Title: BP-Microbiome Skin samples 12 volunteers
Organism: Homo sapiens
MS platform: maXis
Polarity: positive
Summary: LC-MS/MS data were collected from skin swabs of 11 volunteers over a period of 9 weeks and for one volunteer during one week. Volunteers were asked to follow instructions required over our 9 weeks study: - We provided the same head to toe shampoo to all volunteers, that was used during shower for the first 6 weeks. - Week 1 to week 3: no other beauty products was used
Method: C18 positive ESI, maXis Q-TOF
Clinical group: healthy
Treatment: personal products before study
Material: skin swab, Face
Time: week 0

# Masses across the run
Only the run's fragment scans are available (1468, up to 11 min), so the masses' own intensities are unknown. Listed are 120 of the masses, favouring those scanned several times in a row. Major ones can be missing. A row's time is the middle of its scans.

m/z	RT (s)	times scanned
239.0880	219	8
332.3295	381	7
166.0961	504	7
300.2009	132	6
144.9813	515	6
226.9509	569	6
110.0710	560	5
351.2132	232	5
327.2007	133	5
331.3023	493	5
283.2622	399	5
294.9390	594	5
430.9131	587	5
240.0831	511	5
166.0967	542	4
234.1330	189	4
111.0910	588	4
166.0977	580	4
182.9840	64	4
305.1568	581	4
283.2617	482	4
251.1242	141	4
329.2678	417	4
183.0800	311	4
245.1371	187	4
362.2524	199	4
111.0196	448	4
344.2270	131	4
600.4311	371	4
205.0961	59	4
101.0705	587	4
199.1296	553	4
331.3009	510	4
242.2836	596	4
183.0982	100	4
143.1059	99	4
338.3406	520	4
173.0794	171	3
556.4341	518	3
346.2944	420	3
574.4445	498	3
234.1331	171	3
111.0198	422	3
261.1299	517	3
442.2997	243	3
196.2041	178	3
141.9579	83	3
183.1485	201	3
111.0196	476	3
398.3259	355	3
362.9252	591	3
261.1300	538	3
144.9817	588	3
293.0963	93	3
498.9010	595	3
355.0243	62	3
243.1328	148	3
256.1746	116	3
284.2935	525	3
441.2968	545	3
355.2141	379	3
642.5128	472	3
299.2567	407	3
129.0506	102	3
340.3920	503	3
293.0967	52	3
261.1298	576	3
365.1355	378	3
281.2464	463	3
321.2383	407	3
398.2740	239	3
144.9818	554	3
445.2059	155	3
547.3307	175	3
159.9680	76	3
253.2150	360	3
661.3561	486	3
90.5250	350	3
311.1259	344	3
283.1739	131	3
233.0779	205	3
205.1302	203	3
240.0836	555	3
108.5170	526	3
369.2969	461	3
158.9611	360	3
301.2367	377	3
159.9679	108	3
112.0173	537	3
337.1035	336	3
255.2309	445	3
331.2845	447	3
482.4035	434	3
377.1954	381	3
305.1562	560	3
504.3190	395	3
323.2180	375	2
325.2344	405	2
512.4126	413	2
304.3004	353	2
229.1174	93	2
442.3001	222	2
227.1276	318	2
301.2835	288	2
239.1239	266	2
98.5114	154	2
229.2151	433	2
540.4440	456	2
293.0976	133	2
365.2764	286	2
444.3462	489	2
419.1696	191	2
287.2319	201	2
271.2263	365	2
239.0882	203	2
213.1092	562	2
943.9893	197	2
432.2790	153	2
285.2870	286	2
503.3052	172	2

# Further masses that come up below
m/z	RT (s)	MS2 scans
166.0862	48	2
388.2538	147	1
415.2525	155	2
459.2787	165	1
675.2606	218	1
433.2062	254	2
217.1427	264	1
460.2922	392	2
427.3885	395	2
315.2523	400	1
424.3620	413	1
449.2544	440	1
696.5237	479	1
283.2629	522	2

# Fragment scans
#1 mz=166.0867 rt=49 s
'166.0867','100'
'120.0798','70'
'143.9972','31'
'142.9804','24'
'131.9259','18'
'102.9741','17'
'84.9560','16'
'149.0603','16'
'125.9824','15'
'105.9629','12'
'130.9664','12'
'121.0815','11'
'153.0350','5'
[M+H]+ of C9H11NO2, probably Phenylalanine, NC(Cc1ccccc1)C(=O)O.

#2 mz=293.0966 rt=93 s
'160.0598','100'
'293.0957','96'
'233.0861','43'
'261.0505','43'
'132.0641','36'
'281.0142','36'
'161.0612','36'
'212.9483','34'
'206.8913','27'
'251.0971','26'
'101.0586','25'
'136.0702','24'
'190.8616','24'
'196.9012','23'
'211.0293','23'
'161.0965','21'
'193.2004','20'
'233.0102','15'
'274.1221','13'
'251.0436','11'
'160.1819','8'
[M+H]+ of C10H16N2O8; best candidate, uncertain: EDTA, O=C(O)CN(CCN(CC(=O)O)CC(=O)O)CC(=O)O. Much of the strong signal is not assigned to this ion.

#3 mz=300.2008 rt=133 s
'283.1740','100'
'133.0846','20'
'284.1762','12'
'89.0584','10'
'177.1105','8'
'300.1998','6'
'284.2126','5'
Best structure, with high confidence: Hexaethylene glycol, OCCOCCOCCOCCOCCOCCO (C12H26O7, [M+NH4]+). Likely class: Organooxygen compounds.
Ranked candidates for C12H26O7 [M+NH4]+:
  Hexaethylene glycol, OCCOCCOCCOCCOCCOCCO: 0.93
  none of these: 0.07
Fragment ions:
  300.1998: C12H30NO7+ (precursor)
  283.1740: C12H27O7+ loss of NH3
  133.0846: C6H13O3+ from *CCOCCOCCO
  89.0584: C4H9O2+ from *CCOCCO

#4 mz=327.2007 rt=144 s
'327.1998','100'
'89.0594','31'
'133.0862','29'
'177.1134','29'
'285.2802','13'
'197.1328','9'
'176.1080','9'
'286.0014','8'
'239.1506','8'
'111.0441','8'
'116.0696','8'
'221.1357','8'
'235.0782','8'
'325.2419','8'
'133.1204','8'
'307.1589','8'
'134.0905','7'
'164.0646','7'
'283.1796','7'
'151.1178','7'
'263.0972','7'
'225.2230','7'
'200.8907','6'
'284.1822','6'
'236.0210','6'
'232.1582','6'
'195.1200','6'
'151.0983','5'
Best structure, with high confidence: heptaethylene glycol, OCCOCCOCCOCCOCCOCCOCCO (C14H30O8, [M+H]+).

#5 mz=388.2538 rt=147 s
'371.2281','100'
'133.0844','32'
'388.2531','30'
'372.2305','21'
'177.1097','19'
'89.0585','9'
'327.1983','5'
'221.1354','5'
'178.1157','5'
[M+NH4]+ of C16H34O9, probably Octaethylene glycol, OCCOCCOCCOCCOCCOCCOCCOCCO. A better scan would help confirm this.
Ranked candidates for C16H34O9 [M+NH4]+:
  Octaethylene glycol, OCCOCCOCCOCCOCCOCCOCCOCCO: 0.78
  none of these: 0.22
Fragment ions:
  388.2531: C16H38NO9+ (precursor)
  371.2281: C16H35O9+ loss of NH3
  327.1983: C14H31O8+ from *OCCOCCOCCOCCOCCOCCOCCO
  133.0844: C6H13O3+ from *CCOCCOCCO
  89.0585: C4H9O2+ from *CCOCCO

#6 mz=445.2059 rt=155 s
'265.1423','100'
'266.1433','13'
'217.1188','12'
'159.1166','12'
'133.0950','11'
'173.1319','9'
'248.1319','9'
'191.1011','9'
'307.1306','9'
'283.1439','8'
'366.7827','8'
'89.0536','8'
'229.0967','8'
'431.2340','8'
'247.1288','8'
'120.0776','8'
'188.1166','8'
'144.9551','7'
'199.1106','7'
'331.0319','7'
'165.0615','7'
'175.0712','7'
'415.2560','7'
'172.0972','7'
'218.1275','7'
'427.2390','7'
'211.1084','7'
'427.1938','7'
Likely dihydrophaseic acid 4-O-glucoside, CC(C=CC1(O)C2(C)COC1(C)CC(OC1OC(CO)C(O)C(O)C1O)C2)=CC(=O)O or a close isomer (C21H32O10, [M+H]+).
Fragment ions:
  427.1938: C21H31O9+ loss of H2O
  265.1423: C15H21O4+
  199.1106: C14H15O+
  173.1319: C13H17+
  159.1166: C12H15+

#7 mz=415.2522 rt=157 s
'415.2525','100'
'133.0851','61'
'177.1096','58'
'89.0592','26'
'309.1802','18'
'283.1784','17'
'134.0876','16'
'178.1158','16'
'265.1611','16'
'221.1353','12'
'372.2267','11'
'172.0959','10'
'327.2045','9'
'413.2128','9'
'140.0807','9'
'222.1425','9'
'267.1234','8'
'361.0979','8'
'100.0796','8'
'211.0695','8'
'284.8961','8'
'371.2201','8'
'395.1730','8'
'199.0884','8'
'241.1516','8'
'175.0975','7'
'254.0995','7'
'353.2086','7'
[M+H]+ of C18H38O10, probably Nonaethylene glycol, OCCOCCOCCOCCOCCOCCOCCOCCOCCO.

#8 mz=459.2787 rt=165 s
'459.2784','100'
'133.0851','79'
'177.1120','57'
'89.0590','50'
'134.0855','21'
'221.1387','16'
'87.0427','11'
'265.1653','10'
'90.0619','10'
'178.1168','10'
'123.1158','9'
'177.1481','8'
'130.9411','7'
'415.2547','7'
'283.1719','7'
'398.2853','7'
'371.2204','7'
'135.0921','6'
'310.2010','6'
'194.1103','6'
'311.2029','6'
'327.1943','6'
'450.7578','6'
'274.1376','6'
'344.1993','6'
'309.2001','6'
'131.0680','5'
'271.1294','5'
C20H42O11, [M+H]+: decaethylene glycol or an isomer (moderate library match). OCCOCCOCCOCCOCCOCCOCCOCCOCCOCCO. Class: Organic oxygen compounds / Organooxygen compounds.
Fragment ions:
  459.2784: C20H43O11+ (precursor)
  415.2547: C18H39O10+ loss of C2H4O
  265.1653: C12H25O6+
  221.1387: C10H21O5+
  177.1120: C8H17O4+
  133.0851: C6H13O3+
  89.0590: C4H9O2+
  87.0427: C4H7O2+

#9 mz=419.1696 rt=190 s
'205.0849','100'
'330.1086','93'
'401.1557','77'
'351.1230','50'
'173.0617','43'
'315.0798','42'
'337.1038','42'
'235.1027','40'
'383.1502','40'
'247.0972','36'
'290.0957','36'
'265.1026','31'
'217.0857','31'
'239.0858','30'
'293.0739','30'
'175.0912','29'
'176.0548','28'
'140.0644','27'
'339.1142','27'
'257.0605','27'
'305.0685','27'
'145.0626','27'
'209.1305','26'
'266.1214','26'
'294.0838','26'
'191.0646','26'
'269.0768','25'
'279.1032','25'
[M+H]+ of C22H26O8; best candidate, uncertain: syringaresinol, COc1cc(C2OCC3C(c4cc(OC)c(O)c(OC)c4)OCC23)cc(OC)c1O.

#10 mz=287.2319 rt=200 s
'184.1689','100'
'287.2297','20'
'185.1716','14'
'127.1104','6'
[M+H]+ of C15H30N2O3, probably carboxymethyl-dimethyl-[3-(octanoylamino)propyl]azanium, CCCCCCCC(=O)NCCC[N+](C)(C)CC(=O)[O-]. A better scan would help confirm this.
Ranked candidates for C15H30N2O3 [M+H]+:
  carboxymethyl-dimethyl-[3-(octanoylamino)propyl]azanium, CCCCCCCC(=O)NCCC[N+](C)(C)CC(=O)[O-]: 0.72
  none of these: 0.28
Fragment ions:
  287.2297: C15H31N2O3+ (precursor)
  184.1689: C11H22NO+ from *CCCNC(=O)CCCCCCC
  127.1104: C8H15O+ from *C(=O)CCCCCCC

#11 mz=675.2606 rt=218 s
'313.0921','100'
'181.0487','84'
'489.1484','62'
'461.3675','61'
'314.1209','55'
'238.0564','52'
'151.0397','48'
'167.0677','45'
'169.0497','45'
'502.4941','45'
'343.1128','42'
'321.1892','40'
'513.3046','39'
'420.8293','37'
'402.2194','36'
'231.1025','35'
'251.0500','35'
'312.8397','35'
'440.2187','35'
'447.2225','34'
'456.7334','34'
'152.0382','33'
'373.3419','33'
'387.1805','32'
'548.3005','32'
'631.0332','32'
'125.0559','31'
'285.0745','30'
[M+H]+ of C34H42O14; a weak lead is COc1cc(CC(CO)C(CO)Cc2ccc(OC3OC(COC(=O)c4ccc(O)c(OC)c4)C(O)C(O)C3O)c(OC)c2)ccc1O or something close to it. Likely class: Lignan glycosides. A better scan would help confirm this.
Ranked candidates for C34H42O14 [M+H]+:
  COc1cc(CC(CO)C(CO)Cc2ccc(OC3OC(COC(=O)c4ccc(O)c(OC)c4)C(O)C(O)C3O)c(OC)c2)ccc1O: 0.39
  none of these: 0.61
Fragment ions:
  447.2225: C21H35O10+
  387.1805: C22H27O6+
  343.1128: C26H15O+
  321.1892: C15H29O7+
  313.0921: C14H17O8+
  285.0745: C16H13O5+
  231.1025: C14H15O3+
  181.0487: C9H9O4+
  169.0497: C8H9O4+
  151.0397: C8H7O3+

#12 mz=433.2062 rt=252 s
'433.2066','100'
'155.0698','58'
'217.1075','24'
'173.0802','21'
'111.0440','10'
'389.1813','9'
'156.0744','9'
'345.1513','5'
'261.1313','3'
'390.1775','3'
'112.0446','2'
[M+H]+ of C20H32O10; best candidate, uncertain: 1,4,7,14,17,20-hexaoxacyclohexacosane-8,13,21,26-tetrone, O=C1CCCCC(=O)OCCOCCOC(=O)CCCCC(=O)OCCOCCO1. Likely class: Carboxylic acids and derivatives.
Ranked candidates for C20H32O10 [M+H]+:
  1,4,7,14,17,20-hexaoxacyclohexacosane-8,13,21,26-tetrone, O=C1CCCCC(=O)OCCOCCOC(=O)CCCCC(=O)OCCOCCO1: 0.63
  none of these: 0.37
Fragment ions:
  433.2066: C20H33O10+ (precursor)
  389.1813: C18H29O9+ loss of C2H4O
  345.1513: C16H25O8+ loss of C4H8O2
  261.1313: C12H21O6+
  217.1075: C10H17O5+
  173.0802: C8H13O4+
  155.0698: C8H11O3+
  111.0440: C6H7O2+

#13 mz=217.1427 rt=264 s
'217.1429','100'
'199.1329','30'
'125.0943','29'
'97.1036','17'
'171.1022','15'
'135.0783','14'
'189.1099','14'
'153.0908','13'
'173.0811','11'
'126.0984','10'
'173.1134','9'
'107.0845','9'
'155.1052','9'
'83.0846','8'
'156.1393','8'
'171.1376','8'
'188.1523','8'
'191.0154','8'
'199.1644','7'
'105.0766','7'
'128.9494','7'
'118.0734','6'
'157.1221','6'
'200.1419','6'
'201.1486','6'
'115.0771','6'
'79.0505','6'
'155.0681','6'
[M+H]+ of C11H20O4; best candidate, uncertain: azelaic acid monoethyl ester, CCOC(=O)CCCCCCCC(=O)O.

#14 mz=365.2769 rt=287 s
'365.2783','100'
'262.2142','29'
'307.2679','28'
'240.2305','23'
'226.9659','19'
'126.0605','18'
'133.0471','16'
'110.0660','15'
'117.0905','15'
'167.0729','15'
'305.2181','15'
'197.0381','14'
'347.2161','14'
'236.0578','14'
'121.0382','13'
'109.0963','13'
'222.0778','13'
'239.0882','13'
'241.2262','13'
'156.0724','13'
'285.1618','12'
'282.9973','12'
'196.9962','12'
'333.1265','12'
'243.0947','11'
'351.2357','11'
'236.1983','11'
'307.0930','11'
[M+Na]+ of C19H38N2O3: Lauramidopropyl betaine, CCCCCCCCCCCC(=O)NCCC[N+](C)(C)CC(=O)[O-], or an isomer much like it.

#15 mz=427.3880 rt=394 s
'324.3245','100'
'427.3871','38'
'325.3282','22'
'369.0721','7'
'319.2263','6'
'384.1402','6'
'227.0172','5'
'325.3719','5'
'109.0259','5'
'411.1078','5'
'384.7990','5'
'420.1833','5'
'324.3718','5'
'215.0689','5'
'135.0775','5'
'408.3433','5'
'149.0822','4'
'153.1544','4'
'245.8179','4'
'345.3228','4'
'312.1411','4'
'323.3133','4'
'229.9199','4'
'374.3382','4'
[M+H]+ of C25H50N2O3; a weak lead is carboxymethyl-dimethyl-[3-(octadecanoylamino)propyl]azanium, CCCCCCCCCCCCCCCCCC(=O)NCCC[N+](C)(C)CC(=O)[O-] or something close to it. A better scan would help confirm this.
Fragment ions:
  427.3871: C25H51N2O3+ (precursor)
  374.3382: C25H44NO+ loss of 2 H2O + NH3
  324.3245: C21H42NO+
  135.0775: C4H11N2O3+

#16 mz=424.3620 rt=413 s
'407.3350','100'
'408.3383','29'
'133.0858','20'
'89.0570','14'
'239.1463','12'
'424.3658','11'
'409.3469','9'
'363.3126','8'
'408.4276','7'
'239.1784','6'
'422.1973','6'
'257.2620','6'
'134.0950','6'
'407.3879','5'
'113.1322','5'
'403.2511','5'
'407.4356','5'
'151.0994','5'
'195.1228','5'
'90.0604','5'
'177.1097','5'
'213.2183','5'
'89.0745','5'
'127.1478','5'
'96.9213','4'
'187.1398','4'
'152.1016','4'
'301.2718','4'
[M+NH4]+ of C22H46O6; a weak lead is Laureth-5, CCCCCCCCCCCCOCCOCCOCCOCCOCCO or something close to it. A better scan would help confirm this.
Fragment ions:
  424.3658: C22H50NO6+ (precursor)
  407.3350: C22H47O6+ loss of NH3
  363.3126: C20H43O5+ loss of C2H7NO
  195.1228: C8H19O5+
  127.1478: C9H19+
  113.1322: C8H17+

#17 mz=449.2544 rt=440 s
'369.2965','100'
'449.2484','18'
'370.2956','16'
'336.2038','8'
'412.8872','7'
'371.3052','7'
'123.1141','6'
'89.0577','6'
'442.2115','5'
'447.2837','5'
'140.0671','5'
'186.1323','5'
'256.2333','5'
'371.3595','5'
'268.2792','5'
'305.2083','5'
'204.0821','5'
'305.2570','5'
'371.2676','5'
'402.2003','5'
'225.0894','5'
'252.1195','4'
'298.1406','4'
Likely 2-[2-(2-tetradecoxyethoxy)ethoxy]ethyl hydrogen sulfate, CCCCCCCCCCCCCCOCCOCCOCCOS(=O)(=O)O or a close isomer (C20H42O7S, [M+Na]+). Likely class: Organic sulfuric acids and derivatives. A better scan would help confirm this.
Fragment ions:
  369.2965: C20H42NaO4+ loss of SO3

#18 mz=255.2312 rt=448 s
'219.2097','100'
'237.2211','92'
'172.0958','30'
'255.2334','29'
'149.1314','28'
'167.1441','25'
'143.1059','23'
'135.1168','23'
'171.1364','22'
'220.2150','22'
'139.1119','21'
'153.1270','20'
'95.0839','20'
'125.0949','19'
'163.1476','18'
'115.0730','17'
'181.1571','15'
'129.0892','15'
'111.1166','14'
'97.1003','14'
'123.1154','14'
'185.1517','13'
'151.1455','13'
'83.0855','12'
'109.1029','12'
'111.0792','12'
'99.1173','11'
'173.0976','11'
Likely the lipid FA 16:1 (C16H30O2, [M+H]+).
Fragment ions:
  255.2334: C16H31O2+ (precursor)
  237.2211: C16H29O+ loss of H2O
  219.2097: C16H27+ loss of 2 H2O
  185.1517: C11H21O2+ loss of C5H10
  181.1571: C12H21O+ loss of C4H10O
  171.1364: C10H19O2+ loss of C6H12
  167.1441: C11H19O+ loss of C5H12O
  153.1270: C10H17O+
  143.1059: C8H15O2+
  139.1119: C9H15O+
  135.1168: C10H15+
  125.0949: C8H13O+
  123.1154: C9H15+
  111.1166: C8H15+
  111.0792: C7H11O+
  99.1173: C7H15+
  97.1003: C7H13+
  83.0855: C6H11+

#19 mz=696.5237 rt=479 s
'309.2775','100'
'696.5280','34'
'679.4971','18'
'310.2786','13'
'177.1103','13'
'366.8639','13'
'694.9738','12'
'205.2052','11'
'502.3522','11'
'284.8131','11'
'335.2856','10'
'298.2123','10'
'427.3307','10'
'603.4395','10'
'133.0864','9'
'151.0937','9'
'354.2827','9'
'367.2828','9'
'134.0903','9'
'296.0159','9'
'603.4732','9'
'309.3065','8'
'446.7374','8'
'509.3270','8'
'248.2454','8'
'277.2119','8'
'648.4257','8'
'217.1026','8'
[M+NH4]+ of C36H70O11; a weak lead is CCCCCCCCC=CCCCCCCCC(=O)OCCOCCOCCOCCOCCOCCOCCOCCOCCO or something close to it. Likely class: Fatty Acyls. A better scan would help confirm this.
Fragment ions:
  696.5280: C36H74NO11+ (precursor)
  679.4971: C36H71O11+ loss of NH3
  509.3270: C25H49O10+
  367.2828: C22H39O4+
  309.2775: C20H37O2+
  217.1026: C17H13+
  133.0864: C6H13O3+

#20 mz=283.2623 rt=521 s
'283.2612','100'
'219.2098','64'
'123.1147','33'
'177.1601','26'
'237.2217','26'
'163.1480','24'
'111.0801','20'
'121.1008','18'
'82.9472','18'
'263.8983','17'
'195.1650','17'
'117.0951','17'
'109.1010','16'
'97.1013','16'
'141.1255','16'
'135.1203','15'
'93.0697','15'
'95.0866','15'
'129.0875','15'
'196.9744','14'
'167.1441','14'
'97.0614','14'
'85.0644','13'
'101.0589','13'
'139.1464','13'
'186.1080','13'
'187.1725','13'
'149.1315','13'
A weak lead: FA 16:1 ethyl ester, C18H34O2, [M+H]+. Much of the strong signal is not assigned to this ion.

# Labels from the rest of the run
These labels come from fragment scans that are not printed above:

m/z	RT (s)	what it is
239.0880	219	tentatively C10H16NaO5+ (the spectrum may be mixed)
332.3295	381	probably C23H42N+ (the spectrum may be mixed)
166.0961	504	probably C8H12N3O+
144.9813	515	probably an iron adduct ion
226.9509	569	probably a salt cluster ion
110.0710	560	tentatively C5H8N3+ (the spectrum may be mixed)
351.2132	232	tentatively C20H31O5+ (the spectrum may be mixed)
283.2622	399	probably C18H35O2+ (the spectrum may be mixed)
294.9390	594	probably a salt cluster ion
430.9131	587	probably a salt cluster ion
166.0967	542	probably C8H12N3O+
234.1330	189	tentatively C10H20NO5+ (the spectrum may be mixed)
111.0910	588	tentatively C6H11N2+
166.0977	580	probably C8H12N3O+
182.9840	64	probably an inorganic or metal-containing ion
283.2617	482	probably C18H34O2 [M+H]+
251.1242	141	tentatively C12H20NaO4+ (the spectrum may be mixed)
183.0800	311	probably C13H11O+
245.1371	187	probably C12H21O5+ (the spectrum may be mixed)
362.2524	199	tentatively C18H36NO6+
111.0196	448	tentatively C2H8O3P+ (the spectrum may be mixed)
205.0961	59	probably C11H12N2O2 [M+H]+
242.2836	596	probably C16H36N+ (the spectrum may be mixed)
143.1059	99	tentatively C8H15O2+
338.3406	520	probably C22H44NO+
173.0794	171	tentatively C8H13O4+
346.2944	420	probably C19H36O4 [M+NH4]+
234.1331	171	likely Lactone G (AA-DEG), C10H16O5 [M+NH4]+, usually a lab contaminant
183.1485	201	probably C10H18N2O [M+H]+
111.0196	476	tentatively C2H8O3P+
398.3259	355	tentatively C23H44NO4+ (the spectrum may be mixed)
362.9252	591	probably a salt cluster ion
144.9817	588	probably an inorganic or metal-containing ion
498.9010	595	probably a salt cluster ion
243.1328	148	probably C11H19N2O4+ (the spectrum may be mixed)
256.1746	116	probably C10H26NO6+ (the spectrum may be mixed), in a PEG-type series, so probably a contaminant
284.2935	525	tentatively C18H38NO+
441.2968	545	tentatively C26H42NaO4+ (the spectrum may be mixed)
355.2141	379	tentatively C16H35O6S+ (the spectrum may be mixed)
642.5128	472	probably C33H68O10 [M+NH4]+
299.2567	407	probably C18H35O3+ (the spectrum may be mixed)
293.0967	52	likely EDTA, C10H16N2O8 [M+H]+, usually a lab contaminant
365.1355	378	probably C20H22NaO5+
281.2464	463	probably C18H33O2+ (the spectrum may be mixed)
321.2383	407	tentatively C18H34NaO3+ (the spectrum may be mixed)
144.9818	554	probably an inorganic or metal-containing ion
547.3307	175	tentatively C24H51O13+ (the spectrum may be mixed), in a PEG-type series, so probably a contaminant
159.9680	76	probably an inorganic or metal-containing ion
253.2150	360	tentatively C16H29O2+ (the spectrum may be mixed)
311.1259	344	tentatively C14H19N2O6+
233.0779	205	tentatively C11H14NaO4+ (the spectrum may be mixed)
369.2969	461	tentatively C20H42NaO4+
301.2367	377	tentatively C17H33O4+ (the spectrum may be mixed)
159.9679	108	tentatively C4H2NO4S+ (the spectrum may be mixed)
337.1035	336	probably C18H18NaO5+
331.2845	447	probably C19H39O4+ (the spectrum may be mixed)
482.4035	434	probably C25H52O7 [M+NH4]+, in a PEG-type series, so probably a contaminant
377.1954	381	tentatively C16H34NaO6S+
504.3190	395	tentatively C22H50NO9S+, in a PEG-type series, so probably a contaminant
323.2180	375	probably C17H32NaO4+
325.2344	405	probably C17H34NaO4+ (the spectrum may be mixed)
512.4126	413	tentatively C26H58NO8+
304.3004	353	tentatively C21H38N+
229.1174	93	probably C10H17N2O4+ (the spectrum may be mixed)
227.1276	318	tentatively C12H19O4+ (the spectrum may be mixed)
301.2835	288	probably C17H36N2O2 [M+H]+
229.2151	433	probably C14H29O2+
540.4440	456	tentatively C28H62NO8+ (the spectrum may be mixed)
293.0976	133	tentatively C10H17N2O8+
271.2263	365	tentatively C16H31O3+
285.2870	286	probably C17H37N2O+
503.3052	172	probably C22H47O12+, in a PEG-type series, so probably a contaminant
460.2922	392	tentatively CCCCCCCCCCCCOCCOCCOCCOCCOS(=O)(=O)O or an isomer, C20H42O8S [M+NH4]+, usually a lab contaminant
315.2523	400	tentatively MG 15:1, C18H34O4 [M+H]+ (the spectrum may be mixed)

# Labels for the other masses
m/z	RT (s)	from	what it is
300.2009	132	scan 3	Hexaethylene glycol, C12H26O7 [M+NH4]+, usually a lab contaminant
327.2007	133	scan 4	likely heptaethylene glycol, C14H30O8 [M+H]+, usually a lab contaminant
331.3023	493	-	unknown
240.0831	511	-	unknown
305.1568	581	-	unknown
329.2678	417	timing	probably [M+H]+ of the molecule that gives 346.2944 (C19H36O4)
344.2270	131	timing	probably [M+NH4]+ of the molecule that gives 327.2007 (likely heptaethylene glycol), usually a lab contaminant
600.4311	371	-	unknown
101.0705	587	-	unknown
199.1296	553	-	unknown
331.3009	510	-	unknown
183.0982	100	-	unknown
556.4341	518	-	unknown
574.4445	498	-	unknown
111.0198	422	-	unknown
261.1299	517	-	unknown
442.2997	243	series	probably an ethoxylated polymer, in a series 44.026 Da apart in neutral mass
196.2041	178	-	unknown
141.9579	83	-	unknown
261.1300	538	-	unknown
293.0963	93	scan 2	tentatively EDTA, C10H16N2O8 [M+H]+ (the spectrum may be mixed), usually a lab contaminant
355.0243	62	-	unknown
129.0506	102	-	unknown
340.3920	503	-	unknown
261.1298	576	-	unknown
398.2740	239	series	probably an ethoxylated polymer, in a series 44.026 Da apart in neutral mass
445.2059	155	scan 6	likely dihydrophaseic acid 4-O-glucoside or an isomer, C21H32O10 [M+H]+
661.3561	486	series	probably an ethoxylated polymer, in a series 44.026 Da apart in neutral mass
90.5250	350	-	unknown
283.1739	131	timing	probably [M+H]+ of the molecule that gives 300.2009 (Hexaethylene glycol), usually a lab contaminant
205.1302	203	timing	probably [M+Na]+ of the molecule that gives 183.1485 (C10H18N2O)
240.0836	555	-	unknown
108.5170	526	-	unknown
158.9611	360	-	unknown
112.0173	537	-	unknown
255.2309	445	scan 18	likely FA 16:1, C16H30O2 [M+H]+
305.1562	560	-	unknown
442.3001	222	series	probably an ethoxylated polymer, in a series 44.026 Da apart in neutral mass
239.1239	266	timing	probably [M+Na]+ of the molecule that gives 217.1427 (tentatively azelaic acid monoethyl ester)
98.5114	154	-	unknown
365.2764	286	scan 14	likely Lauramidopropyl betaine or an isomer, C19H38N2O3 [M+Na]+, usually a lab contaminant
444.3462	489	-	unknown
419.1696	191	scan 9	tentatively syringaresinol, C22H26O8 [M+H]+
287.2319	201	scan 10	likely carboxymethyl-dimethyl-[3-(octanoylamino)propyl]azanium, C15H30N2O3 [M+H]+, usually a lab contaminant
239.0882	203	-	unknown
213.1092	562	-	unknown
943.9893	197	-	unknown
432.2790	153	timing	probably [M+NH4]+ of the molecule that gives 415.2525 (likely Nonaethylene glycol), usually a lab contaminant
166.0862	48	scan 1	likely Phenylalanine, C9H11NO2 [M+H]+
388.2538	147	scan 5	likely Octaethylene glycol, C16H34O9 [M+NH4]+, usually a lab contaminant
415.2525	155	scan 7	likely Nonaethylene glycol, C18H38O10 [M+H]+, usually a lab contaminant
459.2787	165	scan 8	tentatively decaethylene glycol or an isomer, C20H42O11 [M+H]+, usually a lab contaminant
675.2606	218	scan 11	tentatively COc1cc(CC(CO)C(CO)Cc2ccc(OC3OC(COC(=O)c4ccc(O)c(OC)c4)C(O)C(O)C3O)c(OC)c2)ccc1O or an isomer, C34H42O14 [M+H]+
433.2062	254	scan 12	tentatively 1,4,7,14,17,20-hexaoxacyclohexacosane-8,13,21,26-tetrone, C20H32O10 [M+H]+, usually a lab contaminant
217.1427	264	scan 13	tentatively azelaic acid monoethyl ester, C11H20O4 [M+H]+
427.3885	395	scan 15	tentatively carboxymethyl-dimethyl-[3-(octadecanoylamino)propyl]azanium or an isomer, C25H50N2O3 [M+H]+, usually a lab contaminant
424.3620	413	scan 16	tentatively Laureth-5 or an isomer, C22H46O6 [M+NH4]+, usually a lab contaminant
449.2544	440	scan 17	likely 2-[2-(2-tetradecoxyethoxy)ethoxy]ethyl hydrogen sulfate or an isomer, C20H42O7S [M+Na]+, usually a lab contaminant
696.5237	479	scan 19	tentatively CCCCCCCCC=CCCCCCCCC(=O)OCCOCCOCCOCCOCCOCCOCCOCCOCCO or an isomer, C36H70O11 [M+NH4]+, usually a lab contaminant
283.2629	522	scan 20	tentatively FA 16:1 ethyl ester, C18H34O2 [M+H]+ (the spectrum may be mixed)

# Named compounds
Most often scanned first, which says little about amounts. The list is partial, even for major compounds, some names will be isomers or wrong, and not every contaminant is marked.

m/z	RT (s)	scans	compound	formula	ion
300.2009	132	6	Hexaethylene glycol, usually a lab contaminant	C12H26O7	[M+NH4]+
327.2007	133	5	likely heptaethylene glycol, usually a lab contaminant	C14H30O8	[M+H]+
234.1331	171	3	likely Lactone G (AA-DEG), usually a lab contaminant	C10H16O5	[M+NH4]+
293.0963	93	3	tentatively EDTA (the spectrum may be mixed), usually a lab contaminant	C10H16N2O8	[M+H]+
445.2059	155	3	likely dihydrophaseic acid 4-O-glucoside or an isomer	C21H32O10	[M+H]+
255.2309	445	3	likely FA 16:1	C16H30O2	[M+H]+
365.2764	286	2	likely Lauramidopropyl betaine or an isomer, usually a lab contaminant	C19H38N2O3	[M+Na]+
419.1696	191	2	tentatively syringaresinol	C22H26O8	[M+H]+
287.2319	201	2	likely carboxymethyl-dimethyl-[3-(octanoylamino)propyl]azanium, usually a lab contaminant	C15H30N2O3	[M+H]+
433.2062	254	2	tentatively 1,4,7,14,17,20-hexaoxacyclohexacosane-8,13,21,26-tetrone, usually a lab contaminant	C20H32O10	[M+H]+
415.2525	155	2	likely Nonaethylene glycol, usually a lab contaminant	C18H38O10	[M+H]+
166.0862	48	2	likely Phenylalanine	C9H11NO2	[M+H]+
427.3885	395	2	tentatively carboxymethyl-dimethyl-[3-(octadecanoylamino)propyl]azanium or an isomer, usually a lab contaminant	C25H50N2O3	[M+H]+
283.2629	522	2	tentatively FA 16:1 ethyl ester (the spectrum may be mixed)	C18H34O2	[M+H]+
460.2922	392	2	tentatively CCCCCCCCCCCCOCCOCCOCCOCCOS(=O)(=O)O or an isomer, usually a lab contaminant	C20H42O8S	[M+NH4]+
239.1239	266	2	tentatively azelaic acid monoethyl ester	C11H20O4	probably [M+Na]+
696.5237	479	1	tentatively CCCCCCCCC=CCCCCCCCC(=O)OCCOCCOCCOCCOCCOCCOCCOCCOCCO or an isomer, usually a lab contaminant	C36H70O11	[M+NH4]+
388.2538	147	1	likely Octaethylene glycol, usually a lab contaminant	C16H34O9	[M+NH4]+
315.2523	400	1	tentatively MG 15:1 (the spectrum may be mixed)	C18H34O4	[M+H]+
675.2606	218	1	tentatively COc1cc(CC(CO)C(CO)Cc2ccc(OC3OC(COC(=O)c4ccc(O)c(OC)c4)C(O)C(O)C3O)c(OC)c2)ccc1O or an isomer	C34H42O14	[M+H]+
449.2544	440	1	likely 2-[2-(2-tetradecoxyethoxy)ethoxy]ethyl hydrogen sulfate or an isomer, usually a lab contaminant	C20H42O7S	[M+Na]+
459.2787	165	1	tentatively decaethylene glycol or an isomer, usually a lab contaminant	C20H42O11	[M+H]+
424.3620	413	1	tentatively Laureth-5 or an isomer, usually a lab contaminant	C22H46O6	[M+NH4]+